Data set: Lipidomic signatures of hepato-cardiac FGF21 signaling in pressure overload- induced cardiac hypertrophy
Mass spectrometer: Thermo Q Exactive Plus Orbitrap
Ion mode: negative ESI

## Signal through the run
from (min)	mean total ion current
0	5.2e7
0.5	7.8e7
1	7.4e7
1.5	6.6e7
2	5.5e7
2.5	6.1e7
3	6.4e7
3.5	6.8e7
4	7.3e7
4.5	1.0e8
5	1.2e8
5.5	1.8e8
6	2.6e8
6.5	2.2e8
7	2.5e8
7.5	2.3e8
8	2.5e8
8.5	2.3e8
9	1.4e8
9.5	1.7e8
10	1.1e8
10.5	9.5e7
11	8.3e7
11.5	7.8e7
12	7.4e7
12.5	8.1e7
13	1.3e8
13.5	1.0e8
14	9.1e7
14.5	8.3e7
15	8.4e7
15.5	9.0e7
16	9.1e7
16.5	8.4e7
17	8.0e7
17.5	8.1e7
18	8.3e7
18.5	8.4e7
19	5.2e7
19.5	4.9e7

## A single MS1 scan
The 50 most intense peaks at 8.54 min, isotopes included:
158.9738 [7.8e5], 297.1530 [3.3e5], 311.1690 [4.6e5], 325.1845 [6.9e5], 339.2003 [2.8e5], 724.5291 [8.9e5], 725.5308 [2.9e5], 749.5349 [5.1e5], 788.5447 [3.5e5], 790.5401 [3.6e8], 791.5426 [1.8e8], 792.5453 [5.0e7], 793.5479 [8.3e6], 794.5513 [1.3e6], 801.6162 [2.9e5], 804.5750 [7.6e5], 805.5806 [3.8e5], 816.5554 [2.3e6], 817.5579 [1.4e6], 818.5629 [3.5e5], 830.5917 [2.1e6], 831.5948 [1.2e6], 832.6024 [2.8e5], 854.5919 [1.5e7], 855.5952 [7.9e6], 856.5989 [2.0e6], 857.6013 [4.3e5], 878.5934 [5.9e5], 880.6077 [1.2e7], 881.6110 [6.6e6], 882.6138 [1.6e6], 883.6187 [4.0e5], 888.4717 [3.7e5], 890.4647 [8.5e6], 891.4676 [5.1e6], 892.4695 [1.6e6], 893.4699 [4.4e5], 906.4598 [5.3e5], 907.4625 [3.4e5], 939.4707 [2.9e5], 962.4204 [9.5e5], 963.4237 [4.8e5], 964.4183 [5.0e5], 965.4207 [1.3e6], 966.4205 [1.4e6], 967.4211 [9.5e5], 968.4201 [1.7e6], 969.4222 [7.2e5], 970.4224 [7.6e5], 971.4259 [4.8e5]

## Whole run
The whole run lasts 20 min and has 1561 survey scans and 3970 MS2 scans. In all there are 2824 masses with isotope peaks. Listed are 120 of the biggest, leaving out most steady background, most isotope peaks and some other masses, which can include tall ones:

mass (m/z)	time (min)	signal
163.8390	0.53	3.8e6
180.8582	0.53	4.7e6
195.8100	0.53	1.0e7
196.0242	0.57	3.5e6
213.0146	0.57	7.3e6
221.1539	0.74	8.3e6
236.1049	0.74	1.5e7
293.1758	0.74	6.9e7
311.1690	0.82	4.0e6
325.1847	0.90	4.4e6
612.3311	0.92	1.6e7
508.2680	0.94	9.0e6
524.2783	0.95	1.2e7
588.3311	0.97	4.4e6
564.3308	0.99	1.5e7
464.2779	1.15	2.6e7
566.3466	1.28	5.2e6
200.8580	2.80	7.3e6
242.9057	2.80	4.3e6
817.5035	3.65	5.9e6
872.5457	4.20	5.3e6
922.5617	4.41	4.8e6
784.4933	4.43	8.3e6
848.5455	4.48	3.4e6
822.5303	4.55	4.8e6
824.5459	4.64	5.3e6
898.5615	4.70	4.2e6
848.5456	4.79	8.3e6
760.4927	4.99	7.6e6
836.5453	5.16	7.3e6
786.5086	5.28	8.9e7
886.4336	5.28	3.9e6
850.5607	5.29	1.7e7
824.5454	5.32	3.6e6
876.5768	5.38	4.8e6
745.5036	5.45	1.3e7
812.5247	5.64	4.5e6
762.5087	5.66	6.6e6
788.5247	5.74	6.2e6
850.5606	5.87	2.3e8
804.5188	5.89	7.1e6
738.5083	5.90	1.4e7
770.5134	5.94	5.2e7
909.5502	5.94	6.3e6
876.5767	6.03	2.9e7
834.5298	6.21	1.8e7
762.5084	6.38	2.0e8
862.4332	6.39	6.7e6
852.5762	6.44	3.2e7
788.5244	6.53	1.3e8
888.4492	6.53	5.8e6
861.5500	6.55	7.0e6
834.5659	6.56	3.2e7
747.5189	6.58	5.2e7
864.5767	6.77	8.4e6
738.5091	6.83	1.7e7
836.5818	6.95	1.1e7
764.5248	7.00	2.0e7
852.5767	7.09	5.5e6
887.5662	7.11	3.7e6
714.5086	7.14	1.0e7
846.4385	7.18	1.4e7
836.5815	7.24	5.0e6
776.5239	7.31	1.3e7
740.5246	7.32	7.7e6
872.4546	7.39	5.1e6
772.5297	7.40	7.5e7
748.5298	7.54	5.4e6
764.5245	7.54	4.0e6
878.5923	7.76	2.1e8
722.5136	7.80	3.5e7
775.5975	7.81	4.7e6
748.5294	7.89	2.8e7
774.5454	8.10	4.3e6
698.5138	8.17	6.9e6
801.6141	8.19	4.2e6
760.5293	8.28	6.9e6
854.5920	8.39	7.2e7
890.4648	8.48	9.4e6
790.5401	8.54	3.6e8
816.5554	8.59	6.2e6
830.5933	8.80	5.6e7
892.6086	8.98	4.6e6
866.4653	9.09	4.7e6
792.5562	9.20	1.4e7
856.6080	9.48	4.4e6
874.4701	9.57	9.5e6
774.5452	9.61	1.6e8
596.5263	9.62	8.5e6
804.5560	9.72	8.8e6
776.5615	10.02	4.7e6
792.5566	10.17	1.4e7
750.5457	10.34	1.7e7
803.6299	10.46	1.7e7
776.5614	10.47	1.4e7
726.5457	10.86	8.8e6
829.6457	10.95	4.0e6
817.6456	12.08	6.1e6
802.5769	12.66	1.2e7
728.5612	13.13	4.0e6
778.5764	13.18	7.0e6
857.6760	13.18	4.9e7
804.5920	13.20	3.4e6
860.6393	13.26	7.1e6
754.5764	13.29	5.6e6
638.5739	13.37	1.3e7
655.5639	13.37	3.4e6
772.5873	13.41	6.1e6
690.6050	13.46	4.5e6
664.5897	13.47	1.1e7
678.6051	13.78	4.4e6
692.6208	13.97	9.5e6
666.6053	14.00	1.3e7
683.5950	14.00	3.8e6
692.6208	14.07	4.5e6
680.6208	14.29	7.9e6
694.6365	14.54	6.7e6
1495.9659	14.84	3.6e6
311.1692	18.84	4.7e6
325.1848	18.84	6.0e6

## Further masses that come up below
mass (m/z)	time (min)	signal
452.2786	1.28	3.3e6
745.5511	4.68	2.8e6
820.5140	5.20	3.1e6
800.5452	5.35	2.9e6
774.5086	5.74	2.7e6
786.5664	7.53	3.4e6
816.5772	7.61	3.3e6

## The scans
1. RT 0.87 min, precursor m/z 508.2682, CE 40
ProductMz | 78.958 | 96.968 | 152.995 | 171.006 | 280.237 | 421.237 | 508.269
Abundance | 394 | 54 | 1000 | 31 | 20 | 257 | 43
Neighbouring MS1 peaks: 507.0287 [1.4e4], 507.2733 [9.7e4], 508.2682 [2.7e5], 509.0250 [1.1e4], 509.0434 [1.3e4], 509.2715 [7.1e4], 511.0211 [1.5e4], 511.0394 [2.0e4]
Probably LPS 17:1, C23H44NO9P, as [M-H]-. (p = 0.87).
Peak assignments: 508.269 precursor | 421.237 C20H38O7P- (loss of C3H5NO2) | 152.995 C3H6O5P-

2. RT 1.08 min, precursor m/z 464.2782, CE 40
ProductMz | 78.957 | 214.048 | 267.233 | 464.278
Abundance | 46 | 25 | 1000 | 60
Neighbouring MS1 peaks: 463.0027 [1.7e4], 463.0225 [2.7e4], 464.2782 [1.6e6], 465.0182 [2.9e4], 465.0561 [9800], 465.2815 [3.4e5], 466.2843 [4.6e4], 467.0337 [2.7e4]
Probably LPE 17:1, C22H44NO7P, as [M-H]-. (p = 0.75).
Peak assignments: 464.278 precursor | 267.233 C17H31O2- (loss of C5H12NO5P)

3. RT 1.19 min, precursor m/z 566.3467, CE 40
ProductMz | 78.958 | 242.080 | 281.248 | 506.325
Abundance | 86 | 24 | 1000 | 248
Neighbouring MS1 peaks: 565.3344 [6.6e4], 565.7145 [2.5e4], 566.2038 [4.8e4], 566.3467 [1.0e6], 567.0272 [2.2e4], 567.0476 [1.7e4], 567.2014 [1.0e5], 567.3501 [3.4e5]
[M+HCOO]- of LPC 18:1, C26H52NO7P (rule-based lipid annotation).
Peak assignments: 506.325 C25H49NO7P- (loss of C2H4O2) | 281.248 C18H33O2-

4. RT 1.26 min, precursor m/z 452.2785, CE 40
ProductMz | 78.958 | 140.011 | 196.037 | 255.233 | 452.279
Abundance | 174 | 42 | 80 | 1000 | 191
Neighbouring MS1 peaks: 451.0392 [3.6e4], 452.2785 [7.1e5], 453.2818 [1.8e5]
Level 3: LPE 16:0 | C21H44NO7P | [M-H]-.
Peak assignments: 452.279 precursor | 255.233 C16H31O2- (loss of C5H12NO5P) | 196.037 C5H11NO5P-

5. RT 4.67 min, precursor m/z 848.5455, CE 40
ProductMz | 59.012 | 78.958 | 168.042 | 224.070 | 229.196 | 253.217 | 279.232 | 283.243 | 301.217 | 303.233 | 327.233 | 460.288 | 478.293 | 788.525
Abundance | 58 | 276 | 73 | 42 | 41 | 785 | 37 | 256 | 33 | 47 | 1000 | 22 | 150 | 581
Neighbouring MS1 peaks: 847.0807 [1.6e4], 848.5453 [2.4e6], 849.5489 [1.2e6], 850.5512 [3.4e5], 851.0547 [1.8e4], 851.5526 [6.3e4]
Fragments are those of a phosphatidylcholine. Mass fits PC 16:1_22:6, C46H78NO8P, as [M+HCOO]-.
Peak assignments: 788.525 C45H75NO8P- (loss of C2H4O2) | 478.293 C23H45NO7P- | 327.233 C22H31O2- | 303.233 C20H31O2- | 283.243 C21H31- | 253.217 C16H29O2- | 229.196 C17H25- | 224.070 C7H15NO5P- | 168.042 C4H11NO4P-

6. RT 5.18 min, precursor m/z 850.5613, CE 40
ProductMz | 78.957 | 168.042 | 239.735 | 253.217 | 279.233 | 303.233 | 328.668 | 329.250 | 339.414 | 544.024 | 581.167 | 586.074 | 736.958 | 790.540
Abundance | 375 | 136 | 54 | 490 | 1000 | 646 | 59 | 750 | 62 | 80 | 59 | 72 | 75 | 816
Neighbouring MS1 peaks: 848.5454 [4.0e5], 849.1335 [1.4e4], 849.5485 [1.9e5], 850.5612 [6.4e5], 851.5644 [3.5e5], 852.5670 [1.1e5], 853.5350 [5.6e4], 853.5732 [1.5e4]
Level 3: PC 38:6 | C46H80NO8P | [M+HCOO]-.
Peak assignments: 790.540 C45H77NO8P- (loss of C2H4O2) | 303.233 C20H31O2- | 279.233 C18H31O2- | 253.217 C16H29O2- | 168.042 C8H8O4-•

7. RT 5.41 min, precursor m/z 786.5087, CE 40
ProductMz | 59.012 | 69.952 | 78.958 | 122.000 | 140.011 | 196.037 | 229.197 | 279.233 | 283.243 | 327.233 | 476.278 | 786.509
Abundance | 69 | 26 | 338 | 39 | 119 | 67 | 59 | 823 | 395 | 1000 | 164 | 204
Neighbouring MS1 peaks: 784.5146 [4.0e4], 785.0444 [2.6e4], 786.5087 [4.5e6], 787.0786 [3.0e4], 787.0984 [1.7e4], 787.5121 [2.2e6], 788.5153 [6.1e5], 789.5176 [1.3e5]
PE 18:2_22:6, C45H74NO8P, [M-H]-; phosphatidylethanolamine by its class-specific fragments.
Peak assignments: 786.509 precursor | 476.278 C23H43NO7P- | 327.233 C22H31O2- | 283.243 C21H31- | 279.233 C18H31O2- | 229.197 C17H25- | 196.037 C5H11NO5P- | 140.011 C6H4O4-•

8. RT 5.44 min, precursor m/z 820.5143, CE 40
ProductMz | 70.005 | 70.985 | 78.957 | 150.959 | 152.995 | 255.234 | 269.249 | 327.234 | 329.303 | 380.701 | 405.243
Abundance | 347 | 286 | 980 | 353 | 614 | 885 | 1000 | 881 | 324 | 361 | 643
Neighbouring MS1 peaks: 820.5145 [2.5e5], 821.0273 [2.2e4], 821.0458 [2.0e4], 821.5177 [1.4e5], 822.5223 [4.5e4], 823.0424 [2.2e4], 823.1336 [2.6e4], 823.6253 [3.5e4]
[M-H]- of PS 39:6, C45H76NO10P. (p = 0.94).
Peak assignments: 405.243 C27H33O3- | 269.249 C17H33O2- | 152.995 C3H6O5P-

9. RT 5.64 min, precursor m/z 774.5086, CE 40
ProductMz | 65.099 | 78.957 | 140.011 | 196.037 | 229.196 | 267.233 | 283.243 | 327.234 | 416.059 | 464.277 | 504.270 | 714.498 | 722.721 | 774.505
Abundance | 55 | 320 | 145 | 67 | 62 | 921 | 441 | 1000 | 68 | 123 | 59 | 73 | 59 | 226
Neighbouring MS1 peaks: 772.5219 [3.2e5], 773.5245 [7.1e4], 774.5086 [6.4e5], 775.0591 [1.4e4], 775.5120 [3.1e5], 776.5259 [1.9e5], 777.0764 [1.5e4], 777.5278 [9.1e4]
Level 3: PE 17:1_22:6 | C44H74NO8P | [M-H]-. Double-bond positions are not determined.
Peak assignments: 774.505 precursor | 464.277 C22H43NO7P- | 327.234 C22H31O2- | 283.243 C21H31- | 267.233 C17H31O2- | 229.196 C17H25- | 196.037 C5H11NO5P- | 140.011 C2H7NO4P-

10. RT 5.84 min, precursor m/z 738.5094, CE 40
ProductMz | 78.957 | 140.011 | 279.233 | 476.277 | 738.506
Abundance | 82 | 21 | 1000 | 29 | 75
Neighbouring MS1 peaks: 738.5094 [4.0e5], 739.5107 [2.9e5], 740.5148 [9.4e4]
phosphatidylethanolamine; PE 18:2_18:2; C41H74NO8P; [M-H]-.
Peak assignments: 738.506 precursor | 279.233 C18H31O2-

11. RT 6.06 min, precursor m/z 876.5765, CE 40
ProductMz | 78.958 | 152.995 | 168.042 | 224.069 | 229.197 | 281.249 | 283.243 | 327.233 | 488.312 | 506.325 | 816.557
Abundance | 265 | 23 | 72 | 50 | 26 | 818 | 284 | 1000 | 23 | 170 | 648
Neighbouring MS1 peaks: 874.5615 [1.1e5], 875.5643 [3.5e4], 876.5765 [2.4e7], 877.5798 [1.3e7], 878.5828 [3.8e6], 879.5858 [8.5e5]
phosphatidylcholine; PC 18:1_22:6; C48H82NO8P; [M+HCOO]-. Chain lengths come from the fragments; sn-positions and double-bond positions are open.
Peak assignments: 816.557 C47H79NO8P- (loss of C2H4O2) | 506.325 C25H49NO7P- | 327.233 C22H31O2- | 283.243 C21H31- | 281.249 C18H33O2- | 224.069 C7H15NO5P- | 168.042 C4H11NO4P-

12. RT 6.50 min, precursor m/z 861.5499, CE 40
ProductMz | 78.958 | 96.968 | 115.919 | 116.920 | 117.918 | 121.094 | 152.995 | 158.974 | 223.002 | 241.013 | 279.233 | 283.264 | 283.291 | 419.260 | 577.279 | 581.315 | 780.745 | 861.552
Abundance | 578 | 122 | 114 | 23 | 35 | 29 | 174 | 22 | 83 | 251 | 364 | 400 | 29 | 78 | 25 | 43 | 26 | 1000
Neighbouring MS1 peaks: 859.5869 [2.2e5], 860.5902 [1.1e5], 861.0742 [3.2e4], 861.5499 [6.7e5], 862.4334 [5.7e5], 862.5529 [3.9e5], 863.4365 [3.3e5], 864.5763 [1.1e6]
[M-H]- of PI 18:0_18:2, C45H83O13P (rule-based lipid annotation).
Peak assignments: 861.552 precursor | 577.279 C27H46O11P- | 283.264 C18H35O2- | 279.233 C18H31O2- | 241.013 C6H10O8P- | 223.002 C6H8O7P-

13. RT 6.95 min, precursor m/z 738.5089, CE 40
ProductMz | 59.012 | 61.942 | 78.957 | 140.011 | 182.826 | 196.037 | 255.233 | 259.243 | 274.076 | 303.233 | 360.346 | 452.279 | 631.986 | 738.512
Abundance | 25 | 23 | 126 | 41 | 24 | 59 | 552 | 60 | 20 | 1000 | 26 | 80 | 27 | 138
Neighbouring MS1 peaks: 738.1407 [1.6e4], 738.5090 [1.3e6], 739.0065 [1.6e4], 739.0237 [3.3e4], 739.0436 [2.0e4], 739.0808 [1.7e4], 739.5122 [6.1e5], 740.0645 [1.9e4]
PE 16:0_20:4, C41H74NO8P, [M-H]-; phosphatidylethanolamine by its class-specific fragments.
Peak assignments: 738.512 precursor | 452.279 C21H43NO7P- | 303.233 C20H31O2- | 259.243 C19H31- | 255.233 C16H31O2- | 196.037 C5H11NO5P- | 140.011 C2H7NO4P-

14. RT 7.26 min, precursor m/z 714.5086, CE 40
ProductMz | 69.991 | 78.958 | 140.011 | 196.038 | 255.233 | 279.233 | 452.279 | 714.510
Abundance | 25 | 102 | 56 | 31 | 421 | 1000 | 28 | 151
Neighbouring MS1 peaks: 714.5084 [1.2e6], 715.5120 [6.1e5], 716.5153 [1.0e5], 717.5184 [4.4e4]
PE 16:0_18:2, C39H74NO8P, [M-H]-; phosphatidylethanolamine by its class-specific fragments.
Peak assignments: 714.510 precursor | 279.233 C18H31O2- | 255.233 C16H31O2-

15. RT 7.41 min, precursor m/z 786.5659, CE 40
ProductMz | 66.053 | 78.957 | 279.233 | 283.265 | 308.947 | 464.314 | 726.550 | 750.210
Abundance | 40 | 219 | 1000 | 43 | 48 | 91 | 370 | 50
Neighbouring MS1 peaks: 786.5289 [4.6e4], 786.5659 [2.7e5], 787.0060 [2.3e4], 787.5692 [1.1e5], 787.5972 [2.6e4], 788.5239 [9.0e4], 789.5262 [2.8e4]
[M+HCOO]- of PC O-34:3, C42H80NO7P. (p = 0.98).
Peak assignments: 464.314 C23H47NO6P- | 283.265 C18H35O2- | 279.233 C18H31O2-

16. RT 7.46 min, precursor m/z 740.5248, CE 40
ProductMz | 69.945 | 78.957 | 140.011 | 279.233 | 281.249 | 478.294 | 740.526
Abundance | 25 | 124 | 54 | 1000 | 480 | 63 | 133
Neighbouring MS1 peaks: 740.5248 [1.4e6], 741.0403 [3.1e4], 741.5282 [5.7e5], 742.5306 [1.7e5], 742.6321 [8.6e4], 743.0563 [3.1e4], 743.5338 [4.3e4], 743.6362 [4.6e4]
The fragments point to phosphatidylethanolamine: PE 18:1_18:2, C41H76NO8P, [M-H]-.
Peak assignments: 740.526 precursor | 478.294 C23H45NO7P- | 281.249 C18H33O2- | 279.233 C18H31O2-

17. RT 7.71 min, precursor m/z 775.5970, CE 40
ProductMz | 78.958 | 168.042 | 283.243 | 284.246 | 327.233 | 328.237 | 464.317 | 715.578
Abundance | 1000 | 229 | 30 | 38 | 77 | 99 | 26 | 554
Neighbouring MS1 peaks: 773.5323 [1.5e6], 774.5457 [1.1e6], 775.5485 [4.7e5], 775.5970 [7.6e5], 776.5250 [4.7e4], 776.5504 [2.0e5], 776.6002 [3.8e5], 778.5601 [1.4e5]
Lipid: SM 36:1;O2 (C41H83N2O6P, [M+HCOO]-).
Peak assignments: 327.233 C22H31O2- | 168.042 C4H11NO4P-

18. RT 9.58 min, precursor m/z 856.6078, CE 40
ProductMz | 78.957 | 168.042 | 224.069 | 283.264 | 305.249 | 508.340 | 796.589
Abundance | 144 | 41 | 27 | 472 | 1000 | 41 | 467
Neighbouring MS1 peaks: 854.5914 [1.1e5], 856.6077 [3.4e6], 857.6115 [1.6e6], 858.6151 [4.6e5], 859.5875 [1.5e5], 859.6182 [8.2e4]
The fragments point to phosphatidylcholine: PC 18:0_20:3, C46H86NO8P, [M+HCOO]-.
Peak assignments: 508.340 C25H51NO7P- | 305.249 C20H33O2- | 283.264 C18H35O2- | 168.042 C4H11NO4P-

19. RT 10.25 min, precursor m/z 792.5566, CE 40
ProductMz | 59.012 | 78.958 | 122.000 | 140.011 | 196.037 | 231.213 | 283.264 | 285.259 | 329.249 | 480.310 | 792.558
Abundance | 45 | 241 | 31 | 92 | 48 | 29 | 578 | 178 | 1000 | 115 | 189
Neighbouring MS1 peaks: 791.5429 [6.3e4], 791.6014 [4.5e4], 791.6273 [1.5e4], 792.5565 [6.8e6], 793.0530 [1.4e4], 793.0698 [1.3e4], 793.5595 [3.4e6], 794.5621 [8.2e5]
Level 3: PE 18:0_22:5 | C45H80NO8P | [M-H]-.
Peak assignments: 792.558 precursor | 480.310 C23H47NO7P- | 329.249 C22H33O2- | 285.259 C21H33- | 283.264 C18H35O2- | 196.037 C5H11NO5P- | 140.011 C2H7NO4P-

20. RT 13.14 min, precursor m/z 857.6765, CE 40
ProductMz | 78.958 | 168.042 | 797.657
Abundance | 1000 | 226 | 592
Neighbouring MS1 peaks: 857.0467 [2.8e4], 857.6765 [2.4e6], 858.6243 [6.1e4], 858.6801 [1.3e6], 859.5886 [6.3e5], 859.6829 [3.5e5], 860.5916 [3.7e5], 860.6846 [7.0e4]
[M+HCOO]- of SM 42:2;O2, C47H93N2O6P (rule-based lipid annotation).
Peak assignments: 168.042 C4H11NO4P-

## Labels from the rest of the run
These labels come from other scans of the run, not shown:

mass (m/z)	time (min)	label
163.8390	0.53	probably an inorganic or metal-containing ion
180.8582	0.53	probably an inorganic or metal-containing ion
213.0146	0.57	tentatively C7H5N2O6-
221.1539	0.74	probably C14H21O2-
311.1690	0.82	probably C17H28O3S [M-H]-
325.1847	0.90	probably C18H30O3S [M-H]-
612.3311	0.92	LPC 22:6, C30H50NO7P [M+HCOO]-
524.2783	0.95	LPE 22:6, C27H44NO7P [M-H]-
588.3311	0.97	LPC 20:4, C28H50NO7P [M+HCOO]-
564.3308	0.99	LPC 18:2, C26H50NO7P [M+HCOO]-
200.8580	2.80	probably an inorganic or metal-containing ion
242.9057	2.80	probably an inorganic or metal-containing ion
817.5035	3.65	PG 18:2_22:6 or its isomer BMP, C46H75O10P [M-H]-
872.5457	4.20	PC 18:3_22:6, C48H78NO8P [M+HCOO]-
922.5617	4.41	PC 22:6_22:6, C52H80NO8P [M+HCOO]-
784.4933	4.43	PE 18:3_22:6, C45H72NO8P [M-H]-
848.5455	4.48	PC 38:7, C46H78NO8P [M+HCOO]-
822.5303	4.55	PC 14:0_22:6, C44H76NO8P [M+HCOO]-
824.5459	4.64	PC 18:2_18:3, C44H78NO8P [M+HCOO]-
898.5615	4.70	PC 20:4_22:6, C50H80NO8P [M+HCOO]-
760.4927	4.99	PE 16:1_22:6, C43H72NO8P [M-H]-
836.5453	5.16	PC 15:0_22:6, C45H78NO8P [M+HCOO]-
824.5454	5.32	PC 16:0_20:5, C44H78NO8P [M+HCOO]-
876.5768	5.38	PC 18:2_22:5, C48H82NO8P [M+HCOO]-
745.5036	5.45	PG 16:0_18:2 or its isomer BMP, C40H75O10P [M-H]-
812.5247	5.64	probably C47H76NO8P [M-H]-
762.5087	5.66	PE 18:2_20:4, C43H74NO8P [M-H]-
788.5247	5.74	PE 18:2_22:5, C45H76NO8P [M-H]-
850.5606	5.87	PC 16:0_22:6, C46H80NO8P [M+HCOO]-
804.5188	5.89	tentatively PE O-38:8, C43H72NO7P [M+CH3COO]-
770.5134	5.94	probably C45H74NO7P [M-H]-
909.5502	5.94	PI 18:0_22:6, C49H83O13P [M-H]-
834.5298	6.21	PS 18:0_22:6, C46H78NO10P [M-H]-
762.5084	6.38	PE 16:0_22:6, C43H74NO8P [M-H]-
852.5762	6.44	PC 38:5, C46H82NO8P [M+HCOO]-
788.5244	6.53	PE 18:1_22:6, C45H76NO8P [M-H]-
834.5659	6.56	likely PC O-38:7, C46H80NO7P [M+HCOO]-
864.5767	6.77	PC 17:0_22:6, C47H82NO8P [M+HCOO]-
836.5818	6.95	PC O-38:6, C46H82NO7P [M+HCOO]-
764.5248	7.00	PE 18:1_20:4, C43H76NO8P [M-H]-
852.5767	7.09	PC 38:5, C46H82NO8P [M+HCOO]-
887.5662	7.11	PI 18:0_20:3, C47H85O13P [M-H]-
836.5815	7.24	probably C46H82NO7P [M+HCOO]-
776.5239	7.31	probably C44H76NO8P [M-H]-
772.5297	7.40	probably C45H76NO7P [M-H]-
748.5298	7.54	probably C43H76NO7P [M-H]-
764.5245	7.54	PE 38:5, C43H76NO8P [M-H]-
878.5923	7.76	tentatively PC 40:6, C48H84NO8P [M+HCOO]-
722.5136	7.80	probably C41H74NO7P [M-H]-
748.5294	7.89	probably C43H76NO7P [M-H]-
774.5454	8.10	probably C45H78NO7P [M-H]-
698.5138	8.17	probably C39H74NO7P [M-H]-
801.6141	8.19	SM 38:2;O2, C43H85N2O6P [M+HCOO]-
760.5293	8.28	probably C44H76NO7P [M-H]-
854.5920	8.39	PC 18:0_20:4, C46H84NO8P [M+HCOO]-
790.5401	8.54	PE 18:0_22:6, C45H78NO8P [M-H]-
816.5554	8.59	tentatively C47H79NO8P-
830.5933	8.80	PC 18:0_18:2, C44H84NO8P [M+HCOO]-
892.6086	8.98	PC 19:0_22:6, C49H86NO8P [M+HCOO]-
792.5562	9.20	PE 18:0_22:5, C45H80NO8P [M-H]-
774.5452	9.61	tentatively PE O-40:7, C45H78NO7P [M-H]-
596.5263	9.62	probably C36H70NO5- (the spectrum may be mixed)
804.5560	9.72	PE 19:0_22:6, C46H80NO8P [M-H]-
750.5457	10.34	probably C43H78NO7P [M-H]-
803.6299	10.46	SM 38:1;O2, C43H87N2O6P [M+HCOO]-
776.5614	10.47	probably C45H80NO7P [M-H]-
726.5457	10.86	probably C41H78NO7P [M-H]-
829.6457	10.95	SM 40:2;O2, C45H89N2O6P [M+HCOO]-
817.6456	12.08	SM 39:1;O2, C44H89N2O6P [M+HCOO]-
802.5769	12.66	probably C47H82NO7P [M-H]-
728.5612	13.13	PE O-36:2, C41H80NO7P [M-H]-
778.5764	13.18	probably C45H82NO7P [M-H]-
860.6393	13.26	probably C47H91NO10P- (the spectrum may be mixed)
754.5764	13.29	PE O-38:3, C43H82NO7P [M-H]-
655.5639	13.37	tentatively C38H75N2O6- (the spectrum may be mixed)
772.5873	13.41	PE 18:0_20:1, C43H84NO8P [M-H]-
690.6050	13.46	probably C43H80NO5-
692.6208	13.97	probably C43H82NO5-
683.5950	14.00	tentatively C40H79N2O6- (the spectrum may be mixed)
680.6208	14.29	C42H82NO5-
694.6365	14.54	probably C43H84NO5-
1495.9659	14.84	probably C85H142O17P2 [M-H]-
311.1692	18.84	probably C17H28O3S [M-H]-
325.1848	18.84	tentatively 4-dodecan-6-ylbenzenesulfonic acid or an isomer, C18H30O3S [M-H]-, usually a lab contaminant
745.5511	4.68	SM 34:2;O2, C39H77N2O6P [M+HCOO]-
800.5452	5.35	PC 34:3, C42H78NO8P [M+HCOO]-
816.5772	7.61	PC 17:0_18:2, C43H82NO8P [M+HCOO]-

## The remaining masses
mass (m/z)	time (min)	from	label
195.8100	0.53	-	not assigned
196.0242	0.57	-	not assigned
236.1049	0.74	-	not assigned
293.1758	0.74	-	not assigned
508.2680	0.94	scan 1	likely LPS 17:1, C23H44NO9P [M-H]-
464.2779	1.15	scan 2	likely LPE 17:1, C22H44NO7P [M-H]-, often an added standard
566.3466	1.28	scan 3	LPC 18:1, C26H52NO7P [M+HCOO]-
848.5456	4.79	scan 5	PC 16:1_22:6, C46H78NO8P [M+HCOO]-
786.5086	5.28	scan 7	PE 18:2_22:6, C45H74NO8P [M-H]-
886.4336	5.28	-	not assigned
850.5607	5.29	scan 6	PC 38:6, C46H80NO8P [M+HCOO]-
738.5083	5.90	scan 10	PE 18:2_18:2, C41H74NO8P [M-H]-
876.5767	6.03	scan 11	PC 18:1_22:6, C48H82NO8P [M+HCOO]-
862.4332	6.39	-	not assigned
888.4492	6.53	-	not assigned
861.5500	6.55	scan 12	PI 18:0_18:2, C45H83O13P [M-H]-
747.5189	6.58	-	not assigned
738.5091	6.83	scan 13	PE 16:0_20:4, C41H74NO8P [M-H]-
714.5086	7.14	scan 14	PE 16:0_18:2, C39H74NO8P [M-H]-
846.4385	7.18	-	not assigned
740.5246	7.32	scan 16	PE 18:1_18:2, C41H76NO8P [M-H]-
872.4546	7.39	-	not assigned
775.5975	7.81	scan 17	SM 36:1;O2, C41H83N2O6P [M+HCOO]-
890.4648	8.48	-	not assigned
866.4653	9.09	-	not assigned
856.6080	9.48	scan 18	PC 18:0_20:3, C46H86NO8P [M+HCOO]-
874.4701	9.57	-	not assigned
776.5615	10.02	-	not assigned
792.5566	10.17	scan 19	PE 18:0_22:5, C45H80NO8P [M-H]-
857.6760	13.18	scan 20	SM 42:2;O2, C47H93N2O6P [M+HCOO]-
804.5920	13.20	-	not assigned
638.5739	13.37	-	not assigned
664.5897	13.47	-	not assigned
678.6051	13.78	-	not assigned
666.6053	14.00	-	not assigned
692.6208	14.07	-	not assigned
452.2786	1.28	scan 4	LPE 16:0, C21H44NO7P [M-H]-
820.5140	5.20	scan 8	PS 39:6, C45H76NO10P [M-H]-
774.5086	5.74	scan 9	PE 17:1_22:6, C44H74NO8P [M-H]-
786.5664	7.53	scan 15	PC O-34:3, C42H80NO7P [M+HCOO]-

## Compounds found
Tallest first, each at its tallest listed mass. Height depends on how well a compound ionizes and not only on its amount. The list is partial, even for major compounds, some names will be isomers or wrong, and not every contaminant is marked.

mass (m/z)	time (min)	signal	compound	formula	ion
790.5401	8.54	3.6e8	PE 18:0_22:6	C45H78NO8P	[M-H]-
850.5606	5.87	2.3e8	PC 16:0_22:6	C46H80NO8P	[M+HCOO]-
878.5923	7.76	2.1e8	tentatively PC 40:6	C48H84NO8P	[M+HCOO]-
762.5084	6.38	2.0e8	PE 16:0_22:6	C43H74NO8P	[M-H]-
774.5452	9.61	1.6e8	tentatively PE O-40:7	C45H78NO7P	[M-H]-
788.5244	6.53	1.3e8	PE 18:1_22:6	C45H76NO8P	[M-H]-
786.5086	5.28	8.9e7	PE 18:2_22:6	C45H74NO8P	[M-H]-
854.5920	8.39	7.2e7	PC 18:0_20:4	C46H84NO8P	[M+HCOO]-
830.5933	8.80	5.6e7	PC 18:0_18:2	C44H84NO8P	[M+HCOO]-
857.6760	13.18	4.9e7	SM 42:2;O2	C47H93N2O6P	[M+HCOO]-
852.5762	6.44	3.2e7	PC 38:5	C46H82NO8P	[M+HCOO]-
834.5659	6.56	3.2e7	likely PC O-38:7	C46H80NO7P	[M+HCOO]-
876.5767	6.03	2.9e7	PC 18:1_22:6	C48H82NO8P	[M+HCOO]-
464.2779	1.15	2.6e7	likely LPE 17:1, often an added standard	C22H44NO7P	[M-H]-
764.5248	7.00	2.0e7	PE 18:1_20:4	C43H76NO8P	[M-H]-
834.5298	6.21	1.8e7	PS 18:0_22:6	C46H78NO10P	[M-H]-
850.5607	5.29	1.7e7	PC 38:6	C46H80NO8P	[M+HCOO]-
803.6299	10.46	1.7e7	SM 38:1;O2	C43H87N2O6P	[M+HCOO]-
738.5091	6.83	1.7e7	PE 16:0_20:4	C41H74NO8P	[M-H]-
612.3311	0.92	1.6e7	LPC 22:6	C30H50NO7P	[M+HCOO]-
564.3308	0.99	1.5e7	LPC 18:2	C26H50NO7P	[M+HCOO]-
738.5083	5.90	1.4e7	PE 18:2_18:2	C41H74NO8P	[M-H]-
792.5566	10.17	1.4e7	PE 18:0_22:5	C45H80NO8P	[M-H]-
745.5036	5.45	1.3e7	PG 16:0_18:2 or its isomer BMP	C40H75O10P	[M-H]-
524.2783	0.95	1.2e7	LPE 22:6	C27H44NO7P	[M-H]-
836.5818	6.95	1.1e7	PC O-38:6	C46H82NO7P	[M+HCOO]-
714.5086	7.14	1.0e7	PE 16:0_18:2	C39H74NO8P	[M-H]-
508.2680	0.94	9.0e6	likely LPS 17:1	C23H44NO9P	[M-H]-
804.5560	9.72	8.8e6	PE 19:0_22:6	C46H80NO8P	[M-H]-
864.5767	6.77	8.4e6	PC 17:0_22:6	C47H82NO8P	[M+HCOO]-
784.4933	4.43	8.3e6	PE 18:3_22:6	C45H72NO8P	[M-H]-
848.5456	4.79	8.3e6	PC 16:1_22:6	C46H78NO8P	[M+HCOO]-
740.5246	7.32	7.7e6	PE 18:1_18:2	C41H76NO8P	[M-H]-
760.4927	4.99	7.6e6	PE 16:1_22:6	C43H72NO8P	[M-H]-
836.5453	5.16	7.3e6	PC 15:0_22:6	C45H78NO8P	[M+HCOO]-
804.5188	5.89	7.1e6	tentatively PE O-38:8	C43H72NO7P	[M+CH3COO]-
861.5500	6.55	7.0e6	PI 18:0_18:2	C45H83O13P	[M-H]-
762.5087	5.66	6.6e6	PE 18:2_20:4	C43H74NO8P	[M-H]-
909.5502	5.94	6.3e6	PI 18:0_22:6	C49H83O13P	[M-H]-
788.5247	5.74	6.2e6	PE 18:2_22:5	C45H76NO8P	[M-H]-
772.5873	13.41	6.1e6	PE 18:0_20:1	C43H84NO8P	[M-H]-
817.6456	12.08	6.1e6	SM 39:1;O2	C44H89N2O6P	[M+HCOO]-
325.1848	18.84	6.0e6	tentatively 4-dodecan-6-ylbenzenesulfonic acid or an isomer, usually a lab contaminant	C18H30O3S	[M-H]-
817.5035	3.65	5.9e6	PG 18:2_22:6 or its isomer BMP	C46H75O10P	[M-H]-
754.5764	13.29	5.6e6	PE O-38:3	C43H82NO7P	[M-H]-
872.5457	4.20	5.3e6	PC 18:3_22:6	C48H78NO8P	[M+HCOO]-
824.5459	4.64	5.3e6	PC 18:2_18:3	C44H78NO8P	[M+HCOO]-
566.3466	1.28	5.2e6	LPC 18:1	C26H52NO7P	[M+HCOO]-
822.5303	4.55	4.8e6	PC 14:0_22:6	C44H76NO8P	[M+HCOO]-
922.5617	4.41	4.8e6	PC 22:6_22:6	C52H80NO8P	[M+HCOO]-
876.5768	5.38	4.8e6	PC 18:2_22:5	C48H82NO8P	[M+HCOO]-
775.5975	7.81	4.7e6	SM 36:1;O2	C41H83N2O6P	[M+HCOO]-
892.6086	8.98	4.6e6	PC 19:0_22:6	C49H86NO8P	[M+HCOO]-
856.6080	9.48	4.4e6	PC 18:0_20:3	C46H86NO8P	[M+HCOO]-
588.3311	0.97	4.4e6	LPC 20:4	C28H50NO7P	[M+HCOO]-
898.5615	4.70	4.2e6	PC 20:4_22:6	C50H80NO8P	[M+HCOO]-
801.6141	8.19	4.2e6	SM 38:2;O2	C43H85N2O6P	[M+HCOO]-
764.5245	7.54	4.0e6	PE 38:5	C43H76NO8P	[M-H]-
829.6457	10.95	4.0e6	SM 40:2;O2	C45H89N2O6P	[M+HCOO]-
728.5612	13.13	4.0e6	PE O-36:2	C41H80NO7P	[M-H]-
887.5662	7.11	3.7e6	PI 18:0_20:3	C47H85O13P	[M-H]-
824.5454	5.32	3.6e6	PC 16:0_20:5	C44H78NO8P	[M+HCOO]-
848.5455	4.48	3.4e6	PC 38:7	C46H78NO8P	[M+HCOO]-
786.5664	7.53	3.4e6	PC O-34:3	C42H80NO7P	[M+HCOO]-
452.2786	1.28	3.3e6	LPE 16:0	C21H44NO7P	[M-H]-
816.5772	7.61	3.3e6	PC 17:0_18:2	C43H82NO8P	[M+HCOO]-
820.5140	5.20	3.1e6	PS 39:6	C45H76NO10P	[M-H]-
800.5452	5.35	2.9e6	PC 34:3	C42H78NO8P	[M+HCOO]-
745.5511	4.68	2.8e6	SM 34:2;O2	C39H77N2O6P	[M+HCOO]-
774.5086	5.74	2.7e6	PE 17:1_22:6	C44H74NO8P	[M-H]-